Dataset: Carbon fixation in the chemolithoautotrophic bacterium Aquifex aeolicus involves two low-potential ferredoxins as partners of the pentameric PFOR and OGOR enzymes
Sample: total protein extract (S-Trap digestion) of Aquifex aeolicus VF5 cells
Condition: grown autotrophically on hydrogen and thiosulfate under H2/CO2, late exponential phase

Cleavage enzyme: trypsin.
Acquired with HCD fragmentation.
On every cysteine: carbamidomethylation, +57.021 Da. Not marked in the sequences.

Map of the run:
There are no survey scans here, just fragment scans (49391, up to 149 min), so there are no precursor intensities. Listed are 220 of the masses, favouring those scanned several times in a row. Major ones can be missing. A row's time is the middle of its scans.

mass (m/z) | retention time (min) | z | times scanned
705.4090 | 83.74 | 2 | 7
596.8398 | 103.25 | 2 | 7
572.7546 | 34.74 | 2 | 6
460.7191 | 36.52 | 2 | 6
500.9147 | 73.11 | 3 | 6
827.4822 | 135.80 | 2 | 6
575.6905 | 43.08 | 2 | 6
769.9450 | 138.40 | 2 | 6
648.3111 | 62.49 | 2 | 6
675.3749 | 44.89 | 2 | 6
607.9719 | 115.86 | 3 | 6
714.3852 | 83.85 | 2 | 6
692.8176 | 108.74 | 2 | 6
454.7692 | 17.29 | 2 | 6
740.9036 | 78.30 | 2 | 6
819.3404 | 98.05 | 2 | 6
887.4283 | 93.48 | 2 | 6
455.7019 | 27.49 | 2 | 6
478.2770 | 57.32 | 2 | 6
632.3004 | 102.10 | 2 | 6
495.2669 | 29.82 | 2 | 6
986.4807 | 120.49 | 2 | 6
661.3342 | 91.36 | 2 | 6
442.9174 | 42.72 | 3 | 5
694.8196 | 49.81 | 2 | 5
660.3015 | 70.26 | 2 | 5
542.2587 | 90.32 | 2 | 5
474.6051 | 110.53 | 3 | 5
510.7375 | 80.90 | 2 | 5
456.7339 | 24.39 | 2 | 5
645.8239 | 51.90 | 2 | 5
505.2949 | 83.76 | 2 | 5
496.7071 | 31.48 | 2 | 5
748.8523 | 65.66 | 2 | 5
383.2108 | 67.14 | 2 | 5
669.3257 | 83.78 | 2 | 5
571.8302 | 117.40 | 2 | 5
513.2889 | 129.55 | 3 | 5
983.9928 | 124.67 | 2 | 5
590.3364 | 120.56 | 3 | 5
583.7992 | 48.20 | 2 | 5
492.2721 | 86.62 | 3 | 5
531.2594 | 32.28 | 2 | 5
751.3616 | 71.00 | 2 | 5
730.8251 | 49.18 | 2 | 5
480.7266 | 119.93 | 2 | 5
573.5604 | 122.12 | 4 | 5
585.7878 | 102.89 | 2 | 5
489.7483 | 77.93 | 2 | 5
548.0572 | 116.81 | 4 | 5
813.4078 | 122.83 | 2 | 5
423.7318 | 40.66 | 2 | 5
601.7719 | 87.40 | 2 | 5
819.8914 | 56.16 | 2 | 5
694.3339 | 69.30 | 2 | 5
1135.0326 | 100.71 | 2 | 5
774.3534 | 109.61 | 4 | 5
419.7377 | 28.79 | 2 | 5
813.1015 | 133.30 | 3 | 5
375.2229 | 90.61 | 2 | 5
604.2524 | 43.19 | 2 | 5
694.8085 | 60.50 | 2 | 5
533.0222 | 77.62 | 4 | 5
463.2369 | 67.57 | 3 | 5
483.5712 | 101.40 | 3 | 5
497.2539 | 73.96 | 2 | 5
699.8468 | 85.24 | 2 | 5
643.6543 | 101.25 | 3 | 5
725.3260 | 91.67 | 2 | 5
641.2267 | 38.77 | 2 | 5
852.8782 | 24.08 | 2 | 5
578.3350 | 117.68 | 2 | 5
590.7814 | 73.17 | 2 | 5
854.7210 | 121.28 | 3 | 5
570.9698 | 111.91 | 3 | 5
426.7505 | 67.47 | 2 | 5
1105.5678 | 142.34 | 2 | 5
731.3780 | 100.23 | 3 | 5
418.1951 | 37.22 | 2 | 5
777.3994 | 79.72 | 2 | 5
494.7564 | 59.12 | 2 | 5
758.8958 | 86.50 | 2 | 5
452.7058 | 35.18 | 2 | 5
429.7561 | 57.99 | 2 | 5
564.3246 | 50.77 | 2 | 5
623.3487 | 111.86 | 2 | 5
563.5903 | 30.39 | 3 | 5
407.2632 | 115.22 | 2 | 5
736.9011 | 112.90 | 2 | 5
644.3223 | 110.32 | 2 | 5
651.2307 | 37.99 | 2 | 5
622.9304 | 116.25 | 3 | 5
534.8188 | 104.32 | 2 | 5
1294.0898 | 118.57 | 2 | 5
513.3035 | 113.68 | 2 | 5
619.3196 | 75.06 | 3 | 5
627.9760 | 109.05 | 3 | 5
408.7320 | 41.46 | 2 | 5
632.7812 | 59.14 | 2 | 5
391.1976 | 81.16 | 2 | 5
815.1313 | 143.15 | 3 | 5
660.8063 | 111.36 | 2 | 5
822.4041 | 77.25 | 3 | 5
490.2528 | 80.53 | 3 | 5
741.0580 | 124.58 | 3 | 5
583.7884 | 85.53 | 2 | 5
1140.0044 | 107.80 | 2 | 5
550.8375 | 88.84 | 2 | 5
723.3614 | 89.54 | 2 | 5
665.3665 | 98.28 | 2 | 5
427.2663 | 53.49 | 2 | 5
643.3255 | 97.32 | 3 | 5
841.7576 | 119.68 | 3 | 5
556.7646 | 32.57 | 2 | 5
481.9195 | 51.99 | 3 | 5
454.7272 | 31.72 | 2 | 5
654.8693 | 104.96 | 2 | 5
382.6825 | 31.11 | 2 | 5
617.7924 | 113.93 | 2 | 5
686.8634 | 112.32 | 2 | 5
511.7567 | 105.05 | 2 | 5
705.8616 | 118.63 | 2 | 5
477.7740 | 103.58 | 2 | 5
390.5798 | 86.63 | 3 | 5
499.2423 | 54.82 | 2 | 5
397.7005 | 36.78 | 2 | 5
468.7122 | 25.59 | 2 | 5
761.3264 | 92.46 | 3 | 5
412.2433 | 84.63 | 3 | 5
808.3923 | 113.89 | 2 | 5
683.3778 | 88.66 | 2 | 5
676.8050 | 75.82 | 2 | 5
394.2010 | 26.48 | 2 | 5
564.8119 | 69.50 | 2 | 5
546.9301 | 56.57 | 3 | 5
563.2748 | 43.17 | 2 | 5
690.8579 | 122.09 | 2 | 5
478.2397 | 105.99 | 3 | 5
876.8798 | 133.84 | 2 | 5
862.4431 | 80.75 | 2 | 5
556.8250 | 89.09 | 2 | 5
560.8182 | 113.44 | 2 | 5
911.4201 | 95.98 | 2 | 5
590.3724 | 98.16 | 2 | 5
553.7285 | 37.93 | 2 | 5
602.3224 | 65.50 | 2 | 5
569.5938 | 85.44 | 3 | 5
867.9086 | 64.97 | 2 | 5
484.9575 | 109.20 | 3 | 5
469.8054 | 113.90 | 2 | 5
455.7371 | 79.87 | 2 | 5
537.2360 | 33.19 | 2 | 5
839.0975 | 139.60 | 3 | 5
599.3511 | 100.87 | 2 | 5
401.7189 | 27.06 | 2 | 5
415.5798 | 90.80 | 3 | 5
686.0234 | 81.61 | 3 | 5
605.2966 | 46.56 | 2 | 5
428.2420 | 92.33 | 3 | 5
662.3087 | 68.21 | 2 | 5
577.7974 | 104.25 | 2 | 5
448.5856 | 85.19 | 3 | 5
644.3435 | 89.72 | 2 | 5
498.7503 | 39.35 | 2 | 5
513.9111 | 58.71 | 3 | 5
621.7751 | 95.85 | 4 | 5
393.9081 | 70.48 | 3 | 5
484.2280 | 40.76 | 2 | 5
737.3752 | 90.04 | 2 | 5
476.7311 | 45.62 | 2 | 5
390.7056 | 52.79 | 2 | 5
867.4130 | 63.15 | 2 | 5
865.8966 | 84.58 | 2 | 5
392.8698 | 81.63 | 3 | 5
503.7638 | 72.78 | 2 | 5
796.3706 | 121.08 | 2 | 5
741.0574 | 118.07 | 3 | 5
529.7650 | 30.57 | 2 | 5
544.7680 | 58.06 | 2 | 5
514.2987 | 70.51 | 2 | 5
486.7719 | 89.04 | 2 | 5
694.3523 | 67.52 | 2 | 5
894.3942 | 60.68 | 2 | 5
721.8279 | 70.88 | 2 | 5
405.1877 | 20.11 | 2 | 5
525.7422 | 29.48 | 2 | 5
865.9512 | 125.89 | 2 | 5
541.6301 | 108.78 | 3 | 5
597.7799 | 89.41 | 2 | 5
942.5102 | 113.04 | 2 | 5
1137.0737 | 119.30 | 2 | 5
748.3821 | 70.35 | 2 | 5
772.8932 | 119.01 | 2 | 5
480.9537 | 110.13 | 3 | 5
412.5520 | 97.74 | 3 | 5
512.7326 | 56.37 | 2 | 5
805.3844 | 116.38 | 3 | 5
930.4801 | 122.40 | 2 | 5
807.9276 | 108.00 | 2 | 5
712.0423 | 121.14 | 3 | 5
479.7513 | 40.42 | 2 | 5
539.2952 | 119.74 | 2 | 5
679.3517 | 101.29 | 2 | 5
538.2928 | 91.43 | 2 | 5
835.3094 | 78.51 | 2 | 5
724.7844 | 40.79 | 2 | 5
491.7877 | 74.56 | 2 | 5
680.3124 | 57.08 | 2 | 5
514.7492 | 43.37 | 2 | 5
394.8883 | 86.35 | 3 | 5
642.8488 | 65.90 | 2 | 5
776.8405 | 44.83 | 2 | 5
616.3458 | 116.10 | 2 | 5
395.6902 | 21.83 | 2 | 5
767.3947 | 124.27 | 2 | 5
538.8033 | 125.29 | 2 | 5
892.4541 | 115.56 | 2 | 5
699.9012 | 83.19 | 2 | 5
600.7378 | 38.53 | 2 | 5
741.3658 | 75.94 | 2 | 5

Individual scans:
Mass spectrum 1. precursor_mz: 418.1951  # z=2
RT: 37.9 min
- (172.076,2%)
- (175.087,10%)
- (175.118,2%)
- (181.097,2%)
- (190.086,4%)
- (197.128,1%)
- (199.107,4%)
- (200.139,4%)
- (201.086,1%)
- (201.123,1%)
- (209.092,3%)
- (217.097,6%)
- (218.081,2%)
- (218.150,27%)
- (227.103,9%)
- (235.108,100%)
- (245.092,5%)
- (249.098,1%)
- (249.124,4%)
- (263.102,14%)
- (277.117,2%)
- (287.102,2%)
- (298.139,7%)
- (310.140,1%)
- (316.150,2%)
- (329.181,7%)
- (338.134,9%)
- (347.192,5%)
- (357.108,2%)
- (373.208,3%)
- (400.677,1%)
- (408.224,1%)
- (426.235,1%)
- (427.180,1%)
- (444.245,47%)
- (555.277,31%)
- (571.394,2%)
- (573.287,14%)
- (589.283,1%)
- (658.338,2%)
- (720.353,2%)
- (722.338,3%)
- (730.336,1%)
Marked peaks:
- 218.150: y2
- 347.192: y3
- 444.245: y4
- 573.287: y5
- 720.353: y6
- 263.102: b2
- 200.139: y2-H2O
- 201.123: y2-NH3
- 329.181: y3-H2O
- 426.235: y4-H2O
- 555.277: y5-H2O
- 245.092: b2-H2O
- 235.108: a2
- 199.107: internal EP-CO
- 201.086: internal EA
- 209.092: internal EP-H2O
- 227.103: internal EP
- 249.124: internal FE-CO
- 277.117: internal FE
- 298.139: internal PEA
- 427.180: internal EPEA
Interpretation: DFEPEAK
Certainty: confident
Other candidates: n/a

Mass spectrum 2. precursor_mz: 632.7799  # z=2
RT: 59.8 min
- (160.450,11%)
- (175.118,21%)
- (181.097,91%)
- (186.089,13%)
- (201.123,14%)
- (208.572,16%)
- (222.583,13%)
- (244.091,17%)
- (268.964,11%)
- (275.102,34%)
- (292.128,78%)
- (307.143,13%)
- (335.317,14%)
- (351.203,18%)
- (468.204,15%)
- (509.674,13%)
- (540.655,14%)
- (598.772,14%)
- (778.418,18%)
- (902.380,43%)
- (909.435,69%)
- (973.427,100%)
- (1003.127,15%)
Marked peaks:
- 351.203: y3
- 902.380: y8
- 973.427: y9
- 292.128: b2
- 909.435: y9-CH4SO
- 275.102: b2-NH3
Interpretation: YQASTSEM(+15.99)FGK
Certainty: leaning
Other candidates: n/a

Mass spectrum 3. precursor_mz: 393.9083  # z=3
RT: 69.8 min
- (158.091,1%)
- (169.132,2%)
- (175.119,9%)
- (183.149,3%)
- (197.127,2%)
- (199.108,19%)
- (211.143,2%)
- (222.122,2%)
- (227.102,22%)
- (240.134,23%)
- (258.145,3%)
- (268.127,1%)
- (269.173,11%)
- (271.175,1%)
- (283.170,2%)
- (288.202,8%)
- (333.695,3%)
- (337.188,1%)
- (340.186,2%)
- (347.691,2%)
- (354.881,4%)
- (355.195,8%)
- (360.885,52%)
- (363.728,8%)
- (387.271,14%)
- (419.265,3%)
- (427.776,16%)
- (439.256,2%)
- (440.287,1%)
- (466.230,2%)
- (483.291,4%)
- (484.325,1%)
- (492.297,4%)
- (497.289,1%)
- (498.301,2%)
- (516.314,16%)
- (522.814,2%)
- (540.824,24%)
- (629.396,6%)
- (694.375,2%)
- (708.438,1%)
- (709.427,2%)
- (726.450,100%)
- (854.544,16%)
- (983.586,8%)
Marked peaks:
- 175.119: y1
- 288.202: y2
- 387.271: y3
- 516.314: y4
- 629.396: y5
- 726.450: y6
- 363.728: y6++
- 854.544: y7
- 427.776: y7++
- 983.586: y8
- 492.297: y8++
- 540.824: y9++
- 360.885: y9+++
- 197.127: b2
- 158.091: y1-NH3
- 271.175: y2-NH3
- 498.301: y4-H2O
- 708.438: y6-H2O
- 709.427: y6-NH3
- 419.265: y7-NH3++
- 483.291: y8-H2O++
- 169.132: a2
- 183.149: internal PL-CO
- 199.108: internal PE-CO
- 211.143: internal PL
- 227.102: internal PE
- 240.134: internal EK-H2O
- 258.145: internal EK
- 337.188: internal PEK-H2O
- 340.186: internal PLE
- 355.195: internal PEK
- 439.256: internal PLEV
- 694.375: internal PEKPLE
Interpretation: VPEKPLEVLR
Certainty: confident
Other candidates: n/a

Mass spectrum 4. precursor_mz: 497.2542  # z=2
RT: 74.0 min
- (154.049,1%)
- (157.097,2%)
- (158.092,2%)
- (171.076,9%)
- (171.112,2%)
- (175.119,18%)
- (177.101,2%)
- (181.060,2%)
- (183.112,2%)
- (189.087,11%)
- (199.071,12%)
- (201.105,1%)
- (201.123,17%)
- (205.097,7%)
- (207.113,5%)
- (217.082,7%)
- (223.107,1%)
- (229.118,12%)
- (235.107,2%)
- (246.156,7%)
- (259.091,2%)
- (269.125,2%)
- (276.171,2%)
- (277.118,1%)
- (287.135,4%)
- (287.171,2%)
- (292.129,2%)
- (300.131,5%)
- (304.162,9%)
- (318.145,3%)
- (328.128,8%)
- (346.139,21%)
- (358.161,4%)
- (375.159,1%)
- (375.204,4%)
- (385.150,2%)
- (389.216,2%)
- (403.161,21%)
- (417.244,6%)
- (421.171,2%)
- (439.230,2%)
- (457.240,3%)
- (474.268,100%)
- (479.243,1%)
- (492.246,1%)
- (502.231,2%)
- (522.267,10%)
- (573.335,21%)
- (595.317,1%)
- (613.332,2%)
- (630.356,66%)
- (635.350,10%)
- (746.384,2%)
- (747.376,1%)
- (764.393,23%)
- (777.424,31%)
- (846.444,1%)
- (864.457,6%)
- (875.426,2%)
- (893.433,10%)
Marked peaks:
- 175.119: y1
- 304.162: y2
- 417.244: y3
- 474.268: y4
- 573.335: y5
- 287.171: y5++
- 630.356: y6
- 777.424: y7
- 389.216: y7++
- 864.457: y8
- 217.082: b2
- 421.171: b4
- 158.092: y1-NH3
- 287.135: y2-NH3
- 457.240: y4-NH3
- 613.332: y6-NH3
- 846.444: y8-H2O
- 199.071: b2-H2O
- 346.139: b3-H2O
- 403.161: b4-H2O
- 502.231: b5-H2O
- 189.087: a2
- 157.097: internal GV
- 171.112: internal GI
- 177.101: internal FG-CO
- 205.097: internal FG
- 207.113: internal SF-CO
- 235.107: internal SF
- 292.129: internal SFG
Interpretation: ESFGVGIER
Certainty: confident
Other candidates: n/a

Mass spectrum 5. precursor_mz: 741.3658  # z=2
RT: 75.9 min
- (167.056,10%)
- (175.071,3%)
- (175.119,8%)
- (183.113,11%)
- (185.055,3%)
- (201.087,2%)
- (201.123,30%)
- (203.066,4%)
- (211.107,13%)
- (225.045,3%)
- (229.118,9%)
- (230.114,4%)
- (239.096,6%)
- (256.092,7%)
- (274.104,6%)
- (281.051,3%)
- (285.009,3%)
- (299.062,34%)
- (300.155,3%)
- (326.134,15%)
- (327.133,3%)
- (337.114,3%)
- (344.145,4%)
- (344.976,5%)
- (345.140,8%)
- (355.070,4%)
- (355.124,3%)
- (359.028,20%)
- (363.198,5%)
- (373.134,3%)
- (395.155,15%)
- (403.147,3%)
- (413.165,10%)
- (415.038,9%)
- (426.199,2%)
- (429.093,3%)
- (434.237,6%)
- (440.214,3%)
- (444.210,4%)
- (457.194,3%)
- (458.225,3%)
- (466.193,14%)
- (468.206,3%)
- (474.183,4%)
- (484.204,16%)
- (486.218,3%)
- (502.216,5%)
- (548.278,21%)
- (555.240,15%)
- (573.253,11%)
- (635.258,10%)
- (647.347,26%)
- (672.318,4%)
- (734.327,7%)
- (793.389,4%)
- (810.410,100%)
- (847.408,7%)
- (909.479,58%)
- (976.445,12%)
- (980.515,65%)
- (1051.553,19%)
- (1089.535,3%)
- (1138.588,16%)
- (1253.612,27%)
Marked peaks:
- 175.119: y1
- 363.198: y3
- 434.237: y4
- 548.278: y5
- 647.347: y6
- 810.410: y7
- 909.479: y8
- 980.515: y9
- 1051.553: y10
- 1138.588: y11
- 1253.612: y12
- 229.118: b2
- 344.145: b3
- 502.216: b5
- 573.253: b6
- 672.318: b7
- 793.389: y7-NH3
- 211.107: b2-H2O
- 326.134: b3-H2O
- 413.165: b4-H2O
- 484.204: b5-H2O
- 555.240: b6-H2O
- 201.123: a2
- 175.071: internal DS-CO
- 185.055: internal DS-H2O
- 203.066: internal DS
- 230.114: internal SAA
- 256.092: internal DSA-H2O
- 274.104: internal DSA
- 345.140: internal DSAA
Interpretation: EVDSAAVYVNASTR
Certainty: confident
Other candidates: n/a

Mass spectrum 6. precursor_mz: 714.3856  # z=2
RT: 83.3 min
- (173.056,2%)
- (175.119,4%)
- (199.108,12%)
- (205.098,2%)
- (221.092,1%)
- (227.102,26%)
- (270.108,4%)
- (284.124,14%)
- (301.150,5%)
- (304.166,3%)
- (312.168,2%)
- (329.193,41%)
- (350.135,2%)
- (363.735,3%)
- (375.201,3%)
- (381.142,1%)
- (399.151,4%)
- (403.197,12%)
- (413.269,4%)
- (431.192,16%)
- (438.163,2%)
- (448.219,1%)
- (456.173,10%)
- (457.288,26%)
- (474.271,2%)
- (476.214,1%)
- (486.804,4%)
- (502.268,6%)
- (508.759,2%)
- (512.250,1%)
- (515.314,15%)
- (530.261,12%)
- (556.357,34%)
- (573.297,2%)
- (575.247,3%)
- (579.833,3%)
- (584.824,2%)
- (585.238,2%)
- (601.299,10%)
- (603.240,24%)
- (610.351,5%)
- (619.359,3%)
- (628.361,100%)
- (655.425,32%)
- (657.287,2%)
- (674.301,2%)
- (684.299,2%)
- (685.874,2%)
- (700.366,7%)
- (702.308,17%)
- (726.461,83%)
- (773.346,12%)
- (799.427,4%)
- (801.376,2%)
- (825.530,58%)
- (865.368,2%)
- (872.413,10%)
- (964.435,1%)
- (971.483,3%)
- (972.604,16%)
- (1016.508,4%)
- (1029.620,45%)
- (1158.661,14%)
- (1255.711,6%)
Marked peaks:
- 175.119: y1
- 329.193: y3
- 457.288: y4
- 556.357: y5
- 655.425: y6
- 726.461: y7
- 363.735: y7++
- 825.530: y8
- 413.269: y8++
- 972.604: y9
- 486.804: y9++
- 1029.620: y10
- 515.314: y10++
- 1158.661: y11
- 579.833: y11++
- 1255.711: y12
- 628.361: y12++
- 685.874: y13++
- 173.056: b2
- 270.108: b3
- 399.151: b4
- 456.173: b5
- 603.240: b6
- 702.308: b7
- 773.346: b8
- 872.413: b9
- 971.483: b10
- 312.168: y3-NH3
- 619.359: y12-H2O++
- 381.142: b4-H2O
- 438.163: b5-H2O
- 684.299: b7-H2O
- 575.247: a6
- 199.108: internal PE-CO
- 205.098: internal GF
- 227.102: internal PE
- 284.124: internal PEG
- 304.166: internal GFV
- 375.201: internal GFVA
- 431.192: internal PEGF
- 530.261: internal PEGFV
- 601.299: internal PEGFVA
Interpretation: GDPEGFVAVVKPGR
Certainty: confident
Other candidates: n/a

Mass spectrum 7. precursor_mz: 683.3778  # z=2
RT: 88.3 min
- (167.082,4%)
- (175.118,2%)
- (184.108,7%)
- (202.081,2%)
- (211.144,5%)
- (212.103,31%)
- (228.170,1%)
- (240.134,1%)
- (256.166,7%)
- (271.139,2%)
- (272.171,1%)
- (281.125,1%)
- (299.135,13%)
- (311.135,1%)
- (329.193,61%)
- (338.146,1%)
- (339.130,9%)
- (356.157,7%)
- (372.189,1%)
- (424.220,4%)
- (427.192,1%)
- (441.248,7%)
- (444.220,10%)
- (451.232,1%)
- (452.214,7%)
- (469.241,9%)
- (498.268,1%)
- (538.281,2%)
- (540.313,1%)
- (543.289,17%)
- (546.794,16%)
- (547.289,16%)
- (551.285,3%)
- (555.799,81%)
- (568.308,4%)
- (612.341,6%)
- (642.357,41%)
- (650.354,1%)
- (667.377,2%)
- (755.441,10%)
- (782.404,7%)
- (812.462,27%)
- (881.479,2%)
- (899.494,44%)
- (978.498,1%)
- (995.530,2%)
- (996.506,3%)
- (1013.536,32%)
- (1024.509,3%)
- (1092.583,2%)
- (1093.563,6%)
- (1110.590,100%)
Marked peaks:
- 175.118: y1
- 272.171: y2
- 329.193: y3
- 444.220: y4
- 543.289: y5
- 642.357: y6
- 755.441: y7
- 812.462: y8
- 899.494: y9
- 1013.536: y10
- 1110.590: y11
- 555.799: y11++
- 612.341: y12++
- 256.166: b3
- 427.192: y4-NH3
- 881.479: y9-H2O
- 441.248: y9-H2O++
- 995.530: y10-H2O
- 996.506: y10-NH3
- 498.268: y10-H2O++
- 1092.583: y11-H2O
- 1093.563: y11-NH3
- 546.794: y11-H2O++
- 547.289: y11-NH3++
- 228.170: a3
- 184.108: internal PN-CO
- 202.081: internal NS
- 211.144: internal IP
- 212.103: internal PN
- 281.125: internal PNS-H2O
- 299.135: internal PNS
- 356.157: internal PNSG
- 372.189: internal NSGI
- 469.241: internal PNSGI
- 568.308: internal PNSGIV
Interpretation: AAIPNSGIVVDGPR
Certainty: confident
Other candidates: n/a

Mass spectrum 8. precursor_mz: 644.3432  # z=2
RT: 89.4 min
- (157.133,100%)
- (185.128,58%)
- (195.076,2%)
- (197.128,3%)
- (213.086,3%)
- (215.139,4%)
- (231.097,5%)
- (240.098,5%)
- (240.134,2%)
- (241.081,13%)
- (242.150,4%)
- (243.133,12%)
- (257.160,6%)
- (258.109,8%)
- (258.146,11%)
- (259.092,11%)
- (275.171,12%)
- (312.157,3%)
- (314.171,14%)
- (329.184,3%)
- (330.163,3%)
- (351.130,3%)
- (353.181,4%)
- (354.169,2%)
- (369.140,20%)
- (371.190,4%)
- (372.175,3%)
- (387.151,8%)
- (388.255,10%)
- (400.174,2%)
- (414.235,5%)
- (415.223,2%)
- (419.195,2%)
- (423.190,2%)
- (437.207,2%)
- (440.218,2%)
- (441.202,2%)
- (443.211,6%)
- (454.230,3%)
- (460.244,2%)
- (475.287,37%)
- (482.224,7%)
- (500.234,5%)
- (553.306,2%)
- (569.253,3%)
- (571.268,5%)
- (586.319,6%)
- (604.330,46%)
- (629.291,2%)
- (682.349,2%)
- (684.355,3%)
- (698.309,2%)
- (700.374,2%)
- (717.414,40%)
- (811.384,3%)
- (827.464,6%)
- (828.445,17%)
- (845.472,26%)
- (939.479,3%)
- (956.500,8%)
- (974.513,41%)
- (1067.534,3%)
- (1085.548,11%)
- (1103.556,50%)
Marked peaks:
- 275.171: y2
- 388.255: y3
- 475.287: y4
- 604.330: y5
- 717.414: y6
- 845.472: y7
- 974.513: y8
- 1103.556: y9
- 185.128: b2
- 314.171: b3
- 443.211: b4
- 571.268: b5
- 684.355: b6
- 257.160: y2-H2O
- 258.146: y2-NH3
- 586.319: y5-H2O
- 827.464: y7-H2O
- 828.445: y7-NH3
- 414.235: y7-H2O++
- 956.500: y8-H2O
- 1085.548: y9-H2O
- 157.133: a2
- 215.139: internal LE-CO
- 231.097: internal EE-CO
- 240.098: internal EQ-H2O
- 241.081: internal EE-H2O
- 242.150: internal QI
- 243.133: internal LE
- 258.109: internal EQ
- 259.092: internal EE
- 312.157: internal IES-H2O
- 329.184: internal SLQ
- 330.163: internal IES
- 353.181: internal EQI-H2O
- 369.140: internal EEQ-H2O
- 371.190: internal EQI
- 372.175: internal LEE
- 387.151: internal EEQ
- 500.234: internal LEEQ
Interpretation: ALEEQIESLQK
Certainty: confident
Other candidates: n/a

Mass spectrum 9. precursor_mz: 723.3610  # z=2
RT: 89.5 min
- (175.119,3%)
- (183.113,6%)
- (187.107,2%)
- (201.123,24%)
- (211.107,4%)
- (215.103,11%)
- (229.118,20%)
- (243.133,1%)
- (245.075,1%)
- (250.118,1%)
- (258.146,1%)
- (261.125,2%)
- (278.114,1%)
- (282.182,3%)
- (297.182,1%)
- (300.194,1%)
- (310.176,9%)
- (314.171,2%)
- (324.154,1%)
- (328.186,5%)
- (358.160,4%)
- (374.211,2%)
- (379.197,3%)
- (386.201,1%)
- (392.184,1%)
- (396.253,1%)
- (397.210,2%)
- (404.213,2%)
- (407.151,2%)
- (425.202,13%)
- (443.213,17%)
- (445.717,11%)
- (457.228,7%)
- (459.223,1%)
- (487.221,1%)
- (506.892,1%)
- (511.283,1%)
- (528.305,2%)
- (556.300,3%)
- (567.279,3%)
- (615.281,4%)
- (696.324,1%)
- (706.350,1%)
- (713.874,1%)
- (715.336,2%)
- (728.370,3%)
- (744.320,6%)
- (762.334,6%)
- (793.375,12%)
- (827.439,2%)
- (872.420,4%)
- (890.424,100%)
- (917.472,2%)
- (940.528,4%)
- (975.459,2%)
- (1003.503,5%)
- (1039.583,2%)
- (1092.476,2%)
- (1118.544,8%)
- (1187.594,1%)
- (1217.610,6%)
Marked peaks:
- 404.213: y3
- 567.279: y4
- 696.324: y5
- 793.375: y6
- 890.424: y7
- 445.717: y7++
- 1003.503: y8
- 1118.544: y9
- 1217.610: y10
- 229.118: b2
- 328.186: b3
- 443.213: b4
- 556.300: b5
- 258.146: y2-H2O
- 386.201: y3-H2O
- 872.420: y7-H2O
- 211.107: b2-H2O
- 310.176: b3-H2O
- 425.202: b4-H2O
- 201.123: a2
- 300.194: a3
- 528.305: a5
- 187.107: internal VD-CO
- 215.103: internal VD
- 314.171: internal VVD
- 324.154: internal PPE
- 487.221: internal PPEY
- 615.281: internal PPEYQ
- 744.320: internal PPEYQE
Interpretation: EVVDIPPEYQEK
Certainty: confident
Other candidates: n/a

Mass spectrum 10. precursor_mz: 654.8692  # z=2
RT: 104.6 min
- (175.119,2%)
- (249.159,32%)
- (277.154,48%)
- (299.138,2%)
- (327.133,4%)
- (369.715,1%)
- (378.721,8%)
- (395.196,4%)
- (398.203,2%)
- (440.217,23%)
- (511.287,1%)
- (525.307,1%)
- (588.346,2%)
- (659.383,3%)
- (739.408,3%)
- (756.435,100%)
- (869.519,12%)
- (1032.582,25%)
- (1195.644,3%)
Marked peaks:
- 175.119: y1
- 588.346: y5
- 659.383: y6
- 756.435: y7
- 378.721: y7++
- 869.519: y8
- 1032.582: y9
- 1195.644: y10
- 277.154: b2
- 440.217: b3
- 739.408: y7-NH3
- 369.715: y7-H2O++
- 249.159: a2
- 299.138: internal YY-CO
- 327.133: internal YY
- 398.203: internal PATQ
- 511.287: internal PATQI
Interpretation: IYYIPATQIAR
Certainty: confident
Other candidates: n/a

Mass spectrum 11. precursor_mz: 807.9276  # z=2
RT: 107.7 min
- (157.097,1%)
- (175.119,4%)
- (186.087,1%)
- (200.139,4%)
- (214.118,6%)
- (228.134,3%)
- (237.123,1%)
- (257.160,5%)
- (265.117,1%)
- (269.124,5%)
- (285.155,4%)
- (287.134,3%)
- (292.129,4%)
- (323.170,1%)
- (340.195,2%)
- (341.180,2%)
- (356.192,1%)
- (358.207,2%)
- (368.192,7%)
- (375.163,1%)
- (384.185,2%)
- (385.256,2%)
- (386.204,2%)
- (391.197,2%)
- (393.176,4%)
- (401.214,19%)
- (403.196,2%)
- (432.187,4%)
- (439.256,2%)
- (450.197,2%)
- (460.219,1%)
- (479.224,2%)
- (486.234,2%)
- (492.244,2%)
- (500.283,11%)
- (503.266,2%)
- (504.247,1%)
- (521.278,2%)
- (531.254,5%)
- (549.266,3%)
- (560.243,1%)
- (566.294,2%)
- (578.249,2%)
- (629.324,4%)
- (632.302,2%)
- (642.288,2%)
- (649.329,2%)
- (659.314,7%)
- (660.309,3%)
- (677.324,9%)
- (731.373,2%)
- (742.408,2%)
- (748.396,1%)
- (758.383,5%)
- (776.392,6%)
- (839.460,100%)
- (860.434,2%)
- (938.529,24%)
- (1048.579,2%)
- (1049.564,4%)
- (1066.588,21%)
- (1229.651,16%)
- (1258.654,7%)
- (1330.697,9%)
Marked peaks:
- 175.119: y1
- 401.214: y3
- 500.283: y4
- 629.324: y5
- 742.408: y6
- 839.460: y7
- 938.529: y8
- 1066.588: y9
- 1229.651: y10
- 1330.697: y11
- 157.097: b2
- 214.118: b3
- 285.155: b4
- 386.204: b5
- 549.266: b6
- 677.324: b7
- 776.392: b8
- 287.134: y2-NH3
- 384.185: y3-NH3
- 1048.579: y9-H2O
- 1049.564: y9-NH3
- 368.192: b5-H2O
- 531.254: b6-H2O
- 659.314: b7-H2O
- 257.160: a4
- 358.207: a5
- 649.329: a7
- 748.396: a8
- 186.087: internal GGA
- 200.139: internal QV-CO
- 228.134: internal QV
- 237.123: internal TY-CO
- 265.117: internal TY
- 292.129: internal YQ
- 375.163: internal TYQ-H2O
- 391.197: internal YQV
- 393.176: internal TYQ
- 439.256: internal VPIE
- 492.244: internal TYQV
Interpretation: VGGATYQVPIEVPER
Certainty: confident
Other candidates: n/a

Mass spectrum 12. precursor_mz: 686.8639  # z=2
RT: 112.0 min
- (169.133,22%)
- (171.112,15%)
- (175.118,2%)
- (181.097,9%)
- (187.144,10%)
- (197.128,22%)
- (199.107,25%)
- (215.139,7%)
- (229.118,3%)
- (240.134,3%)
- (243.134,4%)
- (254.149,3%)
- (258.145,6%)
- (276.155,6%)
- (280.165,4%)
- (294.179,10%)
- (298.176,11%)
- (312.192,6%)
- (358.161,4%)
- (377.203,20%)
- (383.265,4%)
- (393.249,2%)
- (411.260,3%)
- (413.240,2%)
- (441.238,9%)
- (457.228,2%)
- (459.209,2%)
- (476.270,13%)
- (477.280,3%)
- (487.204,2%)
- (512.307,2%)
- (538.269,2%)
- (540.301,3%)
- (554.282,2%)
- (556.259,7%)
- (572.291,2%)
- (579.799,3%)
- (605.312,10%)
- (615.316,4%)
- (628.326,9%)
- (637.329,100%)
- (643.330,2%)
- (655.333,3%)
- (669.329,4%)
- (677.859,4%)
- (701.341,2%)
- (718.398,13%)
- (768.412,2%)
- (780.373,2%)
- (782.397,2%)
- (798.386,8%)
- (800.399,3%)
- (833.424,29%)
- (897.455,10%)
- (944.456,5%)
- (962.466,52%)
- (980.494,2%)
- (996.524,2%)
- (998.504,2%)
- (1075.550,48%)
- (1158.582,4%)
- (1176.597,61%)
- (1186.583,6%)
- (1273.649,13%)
Marked peaks:
- 276.155: y2
- 377.203: y3
- 476.270: y4
- 605.312: y5
- 718.398: y6
- 833.424: y7
- 962.466: y8
- 1075.550: y9
- 1176.597: y10
- 1273.649: y11
- 637.329: y11++
- 197.128: b2
- 298.176: b3
- 411.260: b4
- 540.301: b5
- 655.333: b6
- 768.412: b7
- 897.455: b8
- 996.524: b9
- 258.145: y2-H2O
- 944.456: y8-H2O
- 1158.582: y10-H2O
- 579.799: y10-H2O++
- 628.326: y11-H2O++
- 280.165: b3-H2O
- 393.249: b4-H2O
- 169.133: a2
- 383.265: a4
- 512.307: a5
- 677.859: precursor-H2O++
- 171.112: internal PT-CO
- 181.097: internal PT-H2O
- 187.144: internal TL-CO
- 199.107: internal PT
- 215.139: internal TL
- 229.118: internal DL
- 243.134: internal LE
- 294.179: internal PTL-H2O
- 312.192: internal PTL
- 358.161: internal LED
- 457.228: internal DLEV
- 459.209: internal TLED
- 487.204: internal EDLE
- 556.259: internal PTLED
Interpretation: VPTLEDLEVTEK
Certainty: confident
Other candidates: n/a

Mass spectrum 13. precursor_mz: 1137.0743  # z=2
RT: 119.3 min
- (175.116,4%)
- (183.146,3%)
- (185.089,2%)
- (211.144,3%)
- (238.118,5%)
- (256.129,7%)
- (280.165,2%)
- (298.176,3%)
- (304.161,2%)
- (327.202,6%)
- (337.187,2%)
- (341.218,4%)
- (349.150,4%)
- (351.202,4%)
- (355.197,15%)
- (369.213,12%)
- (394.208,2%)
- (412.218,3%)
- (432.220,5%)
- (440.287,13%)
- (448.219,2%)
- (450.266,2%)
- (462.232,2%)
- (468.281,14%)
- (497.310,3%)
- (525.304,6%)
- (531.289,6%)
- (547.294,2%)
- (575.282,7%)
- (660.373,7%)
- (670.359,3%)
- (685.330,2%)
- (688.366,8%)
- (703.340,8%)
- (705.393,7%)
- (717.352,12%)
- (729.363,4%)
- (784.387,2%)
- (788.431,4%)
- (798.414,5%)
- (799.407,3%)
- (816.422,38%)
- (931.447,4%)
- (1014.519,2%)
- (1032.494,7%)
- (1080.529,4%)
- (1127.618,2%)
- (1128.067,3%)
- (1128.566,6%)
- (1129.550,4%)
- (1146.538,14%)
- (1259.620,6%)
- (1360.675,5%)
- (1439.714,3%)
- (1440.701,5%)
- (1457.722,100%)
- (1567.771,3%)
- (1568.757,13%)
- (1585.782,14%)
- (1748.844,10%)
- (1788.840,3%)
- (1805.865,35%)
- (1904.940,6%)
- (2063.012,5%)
Marked peaks:
- 304.161: y2
- 432.220: y3
- 531.289: y4
- 717.352: y6
- 931.447: y8
- 1032.494: y9
- 1146.538: y10
- 1259.620: y11
- 1360.675: y12
- 729.363: y13++
- 1585.782: y14
- 1748.844: y15
- 1805.865: y16
- 1904.940: y17
- 2063.012: y19
- 1080.529: y20++
- 211.144: b2
- 298.176: b3
- 369.213: b4
- 468.281: b5
- 525.304: b6
- 688.366: b7
- 816.422: b8
- 1014.519: b10
- 1127.618: b11
- 1457.722: b14
- 1567.771: y14-H2O
- 1568.757: y14-NH3
- 784.387: y14-H2O++
- 1788.840: y16-NH3
- 280.165: b3-H2O
- 351.202: b4-H2O
- 450.266: b5-H2O
- 670.359: b7-H2O
- 798.414: b8-H2O
- 1439.714: b14-H2O
- 1440.701: b14-NH3
- 341.218: a4
- 440.287: a5
- 497.310: a6
- 660.373: a7
- 788.431: a8
- 1128.067: precursor-H2O++
- 1128.566: precursor-NH3++
- 238.118: internal PSA-H2O
- 256.129: internal PSA
- 349.150: internal GYQ
- 355.197: internal PSAV
- 412.218: internal PSAVG
- 448.219: internal VGYQ
- 575.282: internal PSAVGY
Interpretation: LPSAVGYQPTLNTDVGEVQER
Certainty: confident
Other candidates: n/a

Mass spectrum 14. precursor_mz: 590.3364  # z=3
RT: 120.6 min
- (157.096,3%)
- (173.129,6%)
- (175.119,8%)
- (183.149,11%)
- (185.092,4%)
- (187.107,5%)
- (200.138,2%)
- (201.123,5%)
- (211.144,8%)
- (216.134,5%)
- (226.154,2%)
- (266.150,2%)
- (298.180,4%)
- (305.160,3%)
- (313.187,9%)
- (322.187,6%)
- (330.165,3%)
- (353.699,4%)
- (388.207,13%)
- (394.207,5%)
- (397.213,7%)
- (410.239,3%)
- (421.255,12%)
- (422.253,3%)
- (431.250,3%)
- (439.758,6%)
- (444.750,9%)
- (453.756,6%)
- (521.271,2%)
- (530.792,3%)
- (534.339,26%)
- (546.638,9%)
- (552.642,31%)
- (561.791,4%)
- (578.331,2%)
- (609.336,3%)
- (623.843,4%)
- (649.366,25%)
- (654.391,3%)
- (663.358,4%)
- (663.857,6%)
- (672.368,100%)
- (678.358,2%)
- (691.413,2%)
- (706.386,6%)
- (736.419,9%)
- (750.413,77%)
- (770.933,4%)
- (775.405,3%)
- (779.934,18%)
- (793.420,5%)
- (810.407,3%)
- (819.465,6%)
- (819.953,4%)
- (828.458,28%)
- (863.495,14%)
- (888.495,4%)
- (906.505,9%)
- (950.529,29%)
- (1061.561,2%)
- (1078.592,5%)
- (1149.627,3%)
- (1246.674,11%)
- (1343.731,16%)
Marked peaks:
- 175.119: y1
- 322.187: y2
- 421.255: y3
- 534.339: y4
- 649.366: y5
- 750.413: y6
- 863.495: y7
- 950.529: y8
- 1078.592: y9
- 1149.627: y10
- 1246.674: y11
- 623.843: y11++
- 1343.731: y12
- 672.368: y12++
- 736.419: y13++
- 779.934: y14++
- 828.458: y15++
- 552.642: y15+++
- 211.144: b2
- 691.413: b7
- 819.465: b8
- 410.239: b8++
- 906.505: b9
- 453.756: b9++
- 305.160: y2-NH3
- 1061.561: y9-NH3
- 530.792: y9-H2O++
- 663.358: y12-H2O++
- 663.857: y12-NH3++
- 770.933: y14-H2O++
- 819.953: y15-NH3++
- 888.495: b9-H2O
- 444.750: b9-H2O++
- 609.336: b12-H2O++
- 183.149: a2
- 157.096: internal PS-CO
- 173.129: internal SI-CO
- 185.092: internal PS
- 201.123: internal SI
- 216.134: internal SK
- 226.154: internal KP
- 266.150: internal PPA
- 313.187: internal PSK
- 330.165: internal ITD
- 394.207: internal PPAQ
- 578.331: internal PSKPPA
Interpretation: LPSKPPAQSITDIVFR
Certainty: confident
Other candidates: n/a

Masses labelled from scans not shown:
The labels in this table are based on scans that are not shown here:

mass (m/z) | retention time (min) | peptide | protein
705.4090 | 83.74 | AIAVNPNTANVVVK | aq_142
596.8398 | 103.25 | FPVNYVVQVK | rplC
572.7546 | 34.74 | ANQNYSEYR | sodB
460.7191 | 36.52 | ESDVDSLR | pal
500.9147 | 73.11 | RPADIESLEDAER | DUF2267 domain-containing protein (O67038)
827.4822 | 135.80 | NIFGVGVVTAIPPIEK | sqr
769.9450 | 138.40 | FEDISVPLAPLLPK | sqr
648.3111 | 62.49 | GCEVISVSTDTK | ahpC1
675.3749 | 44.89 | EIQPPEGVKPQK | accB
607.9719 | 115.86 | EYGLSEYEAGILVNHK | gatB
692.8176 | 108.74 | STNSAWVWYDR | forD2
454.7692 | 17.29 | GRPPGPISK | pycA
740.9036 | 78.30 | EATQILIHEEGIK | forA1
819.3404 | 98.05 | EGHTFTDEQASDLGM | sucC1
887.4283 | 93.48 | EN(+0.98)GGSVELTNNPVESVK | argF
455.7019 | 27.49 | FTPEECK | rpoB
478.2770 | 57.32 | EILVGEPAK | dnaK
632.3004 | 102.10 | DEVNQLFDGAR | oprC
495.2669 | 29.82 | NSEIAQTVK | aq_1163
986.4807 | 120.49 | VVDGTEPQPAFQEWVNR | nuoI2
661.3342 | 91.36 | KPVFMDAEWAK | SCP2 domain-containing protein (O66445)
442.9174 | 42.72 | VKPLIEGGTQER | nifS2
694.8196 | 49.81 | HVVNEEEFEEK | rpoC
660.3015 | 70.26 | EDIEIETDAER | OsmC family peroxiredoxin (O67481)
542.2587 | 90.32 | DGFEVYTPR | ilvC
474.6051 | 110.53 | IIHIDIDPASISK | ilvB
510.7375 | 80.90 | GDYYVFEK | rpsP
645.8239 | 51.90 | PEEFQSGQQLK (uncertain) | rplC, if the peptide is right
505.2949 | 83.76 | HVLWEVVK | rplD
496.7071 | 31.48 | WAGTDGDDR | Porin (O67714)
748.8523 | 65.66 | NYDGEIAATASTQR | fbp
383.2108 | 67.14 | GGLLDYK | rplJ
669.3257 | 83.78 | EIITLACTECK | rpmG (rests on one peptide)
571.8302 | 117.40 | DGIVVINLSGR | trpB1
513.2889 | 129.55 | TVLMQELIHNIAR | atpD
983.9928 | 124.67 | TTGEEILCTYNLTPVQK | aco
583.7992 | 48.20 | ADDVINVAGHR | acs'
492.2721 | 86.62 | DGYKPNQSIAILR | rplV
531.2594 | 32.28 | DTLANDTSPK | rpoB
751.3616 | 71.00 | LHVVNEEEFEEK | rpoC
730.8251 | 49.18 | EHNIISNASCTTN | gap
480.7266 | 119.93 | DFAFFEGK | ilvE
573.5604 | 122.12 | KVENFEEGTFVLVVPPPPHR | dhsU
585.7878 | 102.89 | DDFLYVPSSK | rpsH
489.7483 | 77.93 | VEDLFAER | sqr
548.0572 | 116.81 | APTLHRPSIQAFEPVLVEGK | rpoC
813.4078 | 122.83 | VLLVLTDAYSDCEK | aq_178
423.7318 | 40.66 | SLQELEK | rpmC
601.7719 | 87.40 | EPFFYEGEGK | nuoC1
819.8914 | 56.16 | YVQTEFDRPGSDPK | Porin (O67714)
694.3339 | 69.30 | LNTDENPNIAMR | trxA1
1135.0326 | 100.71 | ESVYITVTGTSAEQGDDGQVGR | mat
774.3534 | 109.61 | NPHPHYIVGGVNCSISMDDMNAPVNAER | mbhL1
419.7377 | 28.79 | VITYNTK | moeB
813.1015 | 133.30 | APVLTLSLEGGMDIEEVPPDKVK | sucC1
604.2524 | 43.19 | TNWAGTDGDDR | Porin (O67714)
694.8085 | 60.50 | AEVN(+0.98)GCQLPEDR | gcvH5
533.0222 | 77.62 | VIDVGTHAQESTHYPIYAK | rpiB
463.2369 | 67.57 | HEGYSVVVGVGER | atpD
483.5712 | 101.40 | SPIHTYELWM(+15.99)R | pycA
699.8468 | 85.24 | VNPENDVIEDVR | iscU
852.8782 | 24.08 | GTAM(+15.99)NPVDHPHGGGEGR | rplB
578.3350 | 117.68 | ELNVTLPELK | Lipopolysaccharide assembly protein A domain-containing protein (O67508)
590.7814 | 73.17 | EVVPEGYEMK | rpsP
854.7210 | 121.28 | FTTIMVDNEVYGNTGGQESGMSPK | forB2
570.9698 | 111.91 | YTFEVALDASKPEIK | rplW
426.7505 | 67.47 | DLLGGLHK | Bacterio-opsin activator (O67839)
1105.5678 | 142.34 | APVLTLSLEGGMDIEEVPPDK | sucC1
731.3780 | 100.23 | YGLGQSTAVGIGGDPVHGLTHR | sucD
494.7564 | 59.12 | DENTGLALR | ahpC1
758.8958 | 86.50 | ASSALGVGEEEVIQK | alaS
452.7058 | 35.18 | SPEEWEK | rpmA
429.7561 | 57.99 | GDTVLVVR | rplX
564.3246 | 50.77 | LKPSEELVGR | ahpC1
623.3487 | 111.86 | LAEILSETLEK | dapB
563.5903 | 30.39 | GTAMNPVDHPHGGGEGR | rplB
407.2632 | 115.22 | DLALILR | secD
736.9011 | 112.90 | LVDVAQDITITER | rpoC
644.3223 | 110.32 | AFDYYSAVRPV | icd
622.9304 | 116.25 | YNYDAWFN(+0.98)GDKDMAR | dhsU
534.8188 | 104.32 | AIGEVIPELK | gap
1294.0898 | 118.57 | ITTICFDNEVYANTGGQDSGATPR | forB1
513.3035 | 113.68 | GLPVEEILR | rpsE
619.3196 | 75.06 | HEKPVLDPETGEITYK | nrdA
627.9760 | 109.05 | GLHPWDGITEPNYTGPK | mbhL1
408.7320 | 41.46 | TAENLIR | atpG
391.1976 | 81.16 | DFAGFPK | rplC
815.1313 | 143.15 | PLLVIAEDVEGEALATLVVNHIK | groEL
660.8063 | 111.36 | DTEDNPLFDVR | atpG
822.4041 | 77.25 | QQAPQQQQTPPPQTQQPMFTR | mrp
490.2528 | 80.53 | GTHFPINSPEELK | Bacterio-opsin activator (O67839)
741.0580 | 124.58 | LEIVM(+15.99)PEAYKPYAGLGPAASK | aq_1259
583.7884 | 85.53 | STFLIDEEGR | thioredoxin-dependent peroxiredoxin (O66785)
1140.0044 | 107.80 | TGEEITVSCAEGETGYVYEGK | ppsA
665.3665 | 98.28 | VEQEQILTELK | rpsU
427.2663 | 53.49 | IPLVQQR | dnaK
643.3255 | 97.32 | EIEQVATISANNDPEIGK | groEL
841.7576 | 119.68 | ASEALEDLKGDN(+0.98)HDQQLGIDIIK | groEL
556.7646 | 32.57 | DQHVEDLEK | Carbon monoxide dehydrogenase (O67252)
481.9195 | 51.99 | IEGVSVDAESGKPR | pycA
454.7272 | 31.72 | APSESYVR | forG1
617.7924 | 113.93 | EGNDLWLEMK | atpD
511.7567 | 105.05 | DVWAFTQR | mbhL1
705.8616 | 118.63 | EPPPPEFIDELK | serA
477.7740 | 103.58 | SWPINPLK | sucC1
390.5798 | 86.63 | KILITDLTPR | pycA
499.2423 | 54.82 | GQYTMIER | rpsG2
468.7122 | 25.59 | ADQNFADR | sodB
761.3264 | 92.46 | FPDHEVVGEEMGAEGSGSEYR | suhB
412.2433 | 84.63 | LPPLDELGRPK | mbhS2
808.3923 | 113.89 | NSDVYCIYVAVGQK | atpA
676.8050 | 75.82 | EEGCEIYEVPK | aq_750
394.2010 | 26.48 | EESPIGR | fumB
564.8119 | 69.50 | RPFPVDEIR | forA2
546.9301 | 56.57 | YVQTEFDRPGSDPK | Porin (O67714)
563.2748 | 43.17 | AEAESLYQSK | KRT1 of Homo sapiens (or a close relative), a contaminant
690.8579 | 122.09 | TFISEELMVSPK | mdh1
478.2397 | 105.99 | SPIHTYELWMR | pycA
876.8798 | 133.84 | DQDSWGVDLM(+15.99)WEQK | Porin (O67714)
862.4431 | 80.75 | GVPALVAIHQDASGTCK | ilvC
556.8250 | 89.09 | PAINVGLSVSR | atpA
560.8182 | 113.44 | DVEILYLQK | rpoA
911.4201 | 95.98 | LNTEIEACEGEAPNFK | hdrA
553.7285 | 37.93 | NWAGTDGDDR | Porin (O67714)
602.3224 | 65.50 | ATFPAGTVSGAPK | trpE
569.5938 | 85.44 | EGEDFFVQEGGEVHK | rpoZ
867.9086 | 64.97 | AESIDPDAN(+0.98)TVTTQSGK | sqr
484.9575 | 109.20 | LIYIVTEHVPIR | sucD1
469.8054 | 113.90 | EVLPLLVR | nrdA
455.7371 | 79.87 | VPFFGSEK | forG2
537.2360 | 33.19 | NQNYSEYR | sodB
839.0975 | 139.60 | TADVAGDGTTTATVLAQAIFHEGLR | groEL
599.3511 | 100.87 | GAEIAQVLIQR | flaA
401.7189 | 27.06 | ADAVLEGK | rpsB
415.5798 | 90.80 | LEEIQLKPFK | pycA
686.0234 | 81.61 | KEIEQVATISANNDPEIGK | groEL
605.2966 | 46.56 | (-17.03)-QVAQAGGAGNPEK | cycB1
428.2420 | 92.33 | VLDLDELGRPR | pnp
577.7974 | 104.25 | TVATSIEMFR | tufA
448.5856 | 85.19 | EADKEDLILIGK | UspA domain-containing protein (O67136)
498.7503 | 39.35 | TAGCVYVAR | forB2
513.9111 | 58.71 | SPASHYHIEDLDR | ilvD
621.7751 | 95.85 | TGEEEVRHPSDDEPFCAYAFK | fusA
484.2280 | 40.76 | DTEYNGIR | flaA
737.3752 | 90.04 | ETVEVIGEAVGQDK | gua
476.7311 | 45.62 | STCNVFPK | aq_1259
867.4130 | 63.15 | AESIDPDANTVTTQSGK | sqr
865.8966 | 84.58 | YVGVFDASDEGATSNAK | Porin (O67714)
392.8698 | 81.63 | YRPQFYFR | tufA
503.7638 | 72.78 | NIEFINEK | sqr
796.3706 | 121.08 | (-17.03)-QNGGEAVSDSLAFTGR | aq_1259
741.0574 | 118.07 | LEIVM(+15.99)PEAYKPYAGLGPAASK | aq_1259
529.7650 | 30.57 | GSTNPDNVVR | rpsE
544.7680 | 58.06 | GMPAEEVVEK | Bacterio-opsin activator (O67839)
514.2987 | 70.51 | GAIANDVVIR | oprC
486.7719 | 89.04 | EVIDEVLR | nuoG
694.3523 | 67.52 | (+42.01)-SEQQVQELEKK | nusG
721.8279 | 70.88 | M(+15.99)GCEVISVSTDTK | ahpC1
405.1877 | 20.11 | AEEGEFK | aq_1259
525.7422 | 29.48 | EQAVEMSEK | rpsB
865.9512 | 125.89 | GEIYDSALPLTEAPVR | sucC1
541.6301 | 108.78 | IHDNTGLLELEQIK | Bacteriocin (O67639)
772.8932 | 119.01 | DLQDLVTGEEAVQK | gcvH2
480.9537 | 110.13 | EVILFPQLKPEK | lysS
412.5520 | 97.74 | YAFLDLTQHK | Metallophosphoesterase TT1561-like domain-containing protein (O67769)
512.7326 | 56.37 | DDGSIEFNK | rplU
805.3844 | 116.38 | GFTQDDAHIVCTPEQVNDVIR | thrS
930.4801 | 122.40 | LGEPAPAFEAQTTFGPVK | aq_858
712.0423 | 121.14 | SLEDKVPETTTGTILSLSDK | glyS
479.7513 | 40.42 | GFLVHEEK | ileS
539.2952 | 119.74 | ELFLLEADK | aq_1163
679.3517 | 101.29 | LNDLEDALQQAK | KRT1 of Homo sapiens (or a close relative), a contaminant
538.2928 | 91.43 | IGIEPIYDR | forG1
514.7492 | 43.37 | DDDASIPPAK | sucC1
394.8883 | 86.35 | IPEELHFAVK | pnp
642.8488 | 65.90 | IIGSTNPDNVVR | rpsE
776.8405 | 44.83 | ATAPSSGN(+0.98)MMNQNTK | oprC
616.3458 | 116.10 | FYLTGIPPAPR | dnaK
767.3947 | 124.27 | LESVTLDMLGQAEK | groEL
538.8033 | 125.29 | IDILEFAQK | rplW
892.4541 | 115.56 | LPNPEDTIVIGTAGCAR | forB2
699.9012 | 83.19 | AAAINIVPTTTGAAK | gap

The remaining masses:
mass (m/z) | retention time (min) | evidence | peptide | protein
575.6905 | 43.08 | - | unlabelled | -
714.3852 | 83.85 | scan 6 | GDPEGFVAVVKPGR | rplP
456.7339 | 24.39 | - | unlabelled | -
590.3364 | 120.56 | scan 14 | LPSKPPAQSITDIVFR | ATPase dynein-related AAA domain-containing protein (O67811)
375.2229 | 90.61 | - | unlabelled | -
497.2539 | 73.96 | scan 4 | ESFGVGIER | rplS
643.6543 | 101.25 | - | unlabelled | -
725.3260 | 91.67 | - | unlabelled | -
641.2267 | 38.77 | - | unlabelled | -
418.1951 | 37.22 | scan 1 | DFEPEAK | atpA
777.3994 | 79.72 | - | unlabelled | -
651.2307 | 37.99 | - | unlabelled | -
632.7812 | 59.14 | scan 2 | YQASTSEM(+15.99)FGK (uncertain) | rfbD, if the peptide is right
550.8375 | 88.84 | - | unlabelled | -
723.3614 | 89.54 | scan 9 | EVVDIPPEYQEK | fusA
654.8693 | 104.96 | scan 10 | IYYIPATQIAR | forG2
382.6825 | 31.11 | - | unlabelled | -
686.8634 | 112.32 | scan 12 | VPTLEDLEVTEK | nuoC1
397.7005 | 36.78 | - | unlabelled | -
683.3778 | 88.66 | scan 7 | AAIPNSGIVVDGPR | forA2
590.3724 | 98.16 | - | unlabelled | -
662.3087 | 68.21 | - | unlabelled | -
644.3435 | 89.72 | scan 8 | ALEEQIESLQK | aq_1259
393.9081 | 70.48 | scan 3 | VPEKPLEVLR | mbhL1
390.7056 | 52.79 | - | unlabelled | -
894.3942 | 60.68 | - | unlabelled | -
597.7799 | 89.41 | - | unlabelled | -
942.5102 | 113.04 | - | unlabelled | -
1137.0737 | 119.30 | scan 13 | LPSAVGYQPTLNTDVGEVQER | atpD
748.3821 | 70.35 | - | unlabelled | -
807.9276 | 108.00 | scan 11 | VGGATYQVPIEVPER | rpsG2 (or a close relative)
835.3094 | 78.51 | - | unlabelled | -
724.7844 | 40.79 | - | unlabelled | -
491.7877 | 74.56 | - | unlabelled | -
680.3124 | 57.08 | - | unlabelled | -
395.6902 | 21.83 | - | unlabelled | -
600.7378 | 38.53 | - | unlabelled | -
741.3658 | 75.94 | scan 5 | EVDSAAVYVNASTR | proA

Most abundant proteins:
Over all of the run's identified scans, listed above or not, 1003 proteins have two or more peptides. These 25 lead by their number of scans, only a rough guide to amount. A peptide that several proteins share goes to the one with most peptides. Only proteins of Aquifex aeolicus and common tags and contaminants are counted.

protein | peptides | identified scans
Chaperonin GroEL (groEL, O67943) | 138 | 1116
Elongation factor Tu (tufA, O66429) | 95 | 667
Porin (aq_1862, O67714) | 92 | 541
Alkyl hydroperoxide reductase C (ahpC1, O66779) | 49 | 502
Pyruvate carboxylase c-terminal domain (pycA, O67484) | 85 | 405
Outer membrane protein c (oprC, O66812) | 85 | 390
Ferredoxin oxidoreductase alpha subunit (forA2, O67229) | 51 | 374
Sulfide-quinone reductase (sqr, O67931) | 81 | 361
ATP synthase subunit beta (atpD, O67828) | 84 | 349
DNA-directed RNA polymerase subunit beta' (rpoC, O67763) | 144 | 328
Elongation factor G (fusA, O66428) | 73 | 327
ATP synthase subunit alpha (atpA, O66907) | 62 | 274
DNA-directed RNA polymerase subunit beta (rpoB, O67762) | 112 | 272
Ferredoxin oxidoreductase alpha subunit (forA1, O67254) | 47 | 265
Hydrogenase large subunit (mbhL1, O66895) | 64 | 259
Succinyl-CoA ligase beta subunit (sucC1, O67330) | 51 | 252
Fructose-1,6-bisphosphate aldolase/phosphatase (fbp, O67659) | 46 | 219
Ferredoxin oxidoreductase gamma subunit (forG2, O67231) | 51 | 212
Flavocytochrome C sulfide dehydrogenase (dhsU, O66598) | 51 | 203
Ferredoxin oxidoreductase beta subunit (forB2, O67230) | 52 | 194
Succinyl-CoA ligase alpha subunit (sucD1, O67729) | 40 | 187
Isocitrate dehydrogenase [NADP] (icd, O67480) | 39 | 184
Elongation factor Ts (tsf, O66930) | 36 | 184
Superoxide dismutase [Fe] (sodB, O67470) | 34 | 184
Aconitate hydratase A (aco, O67656) | 61 | 183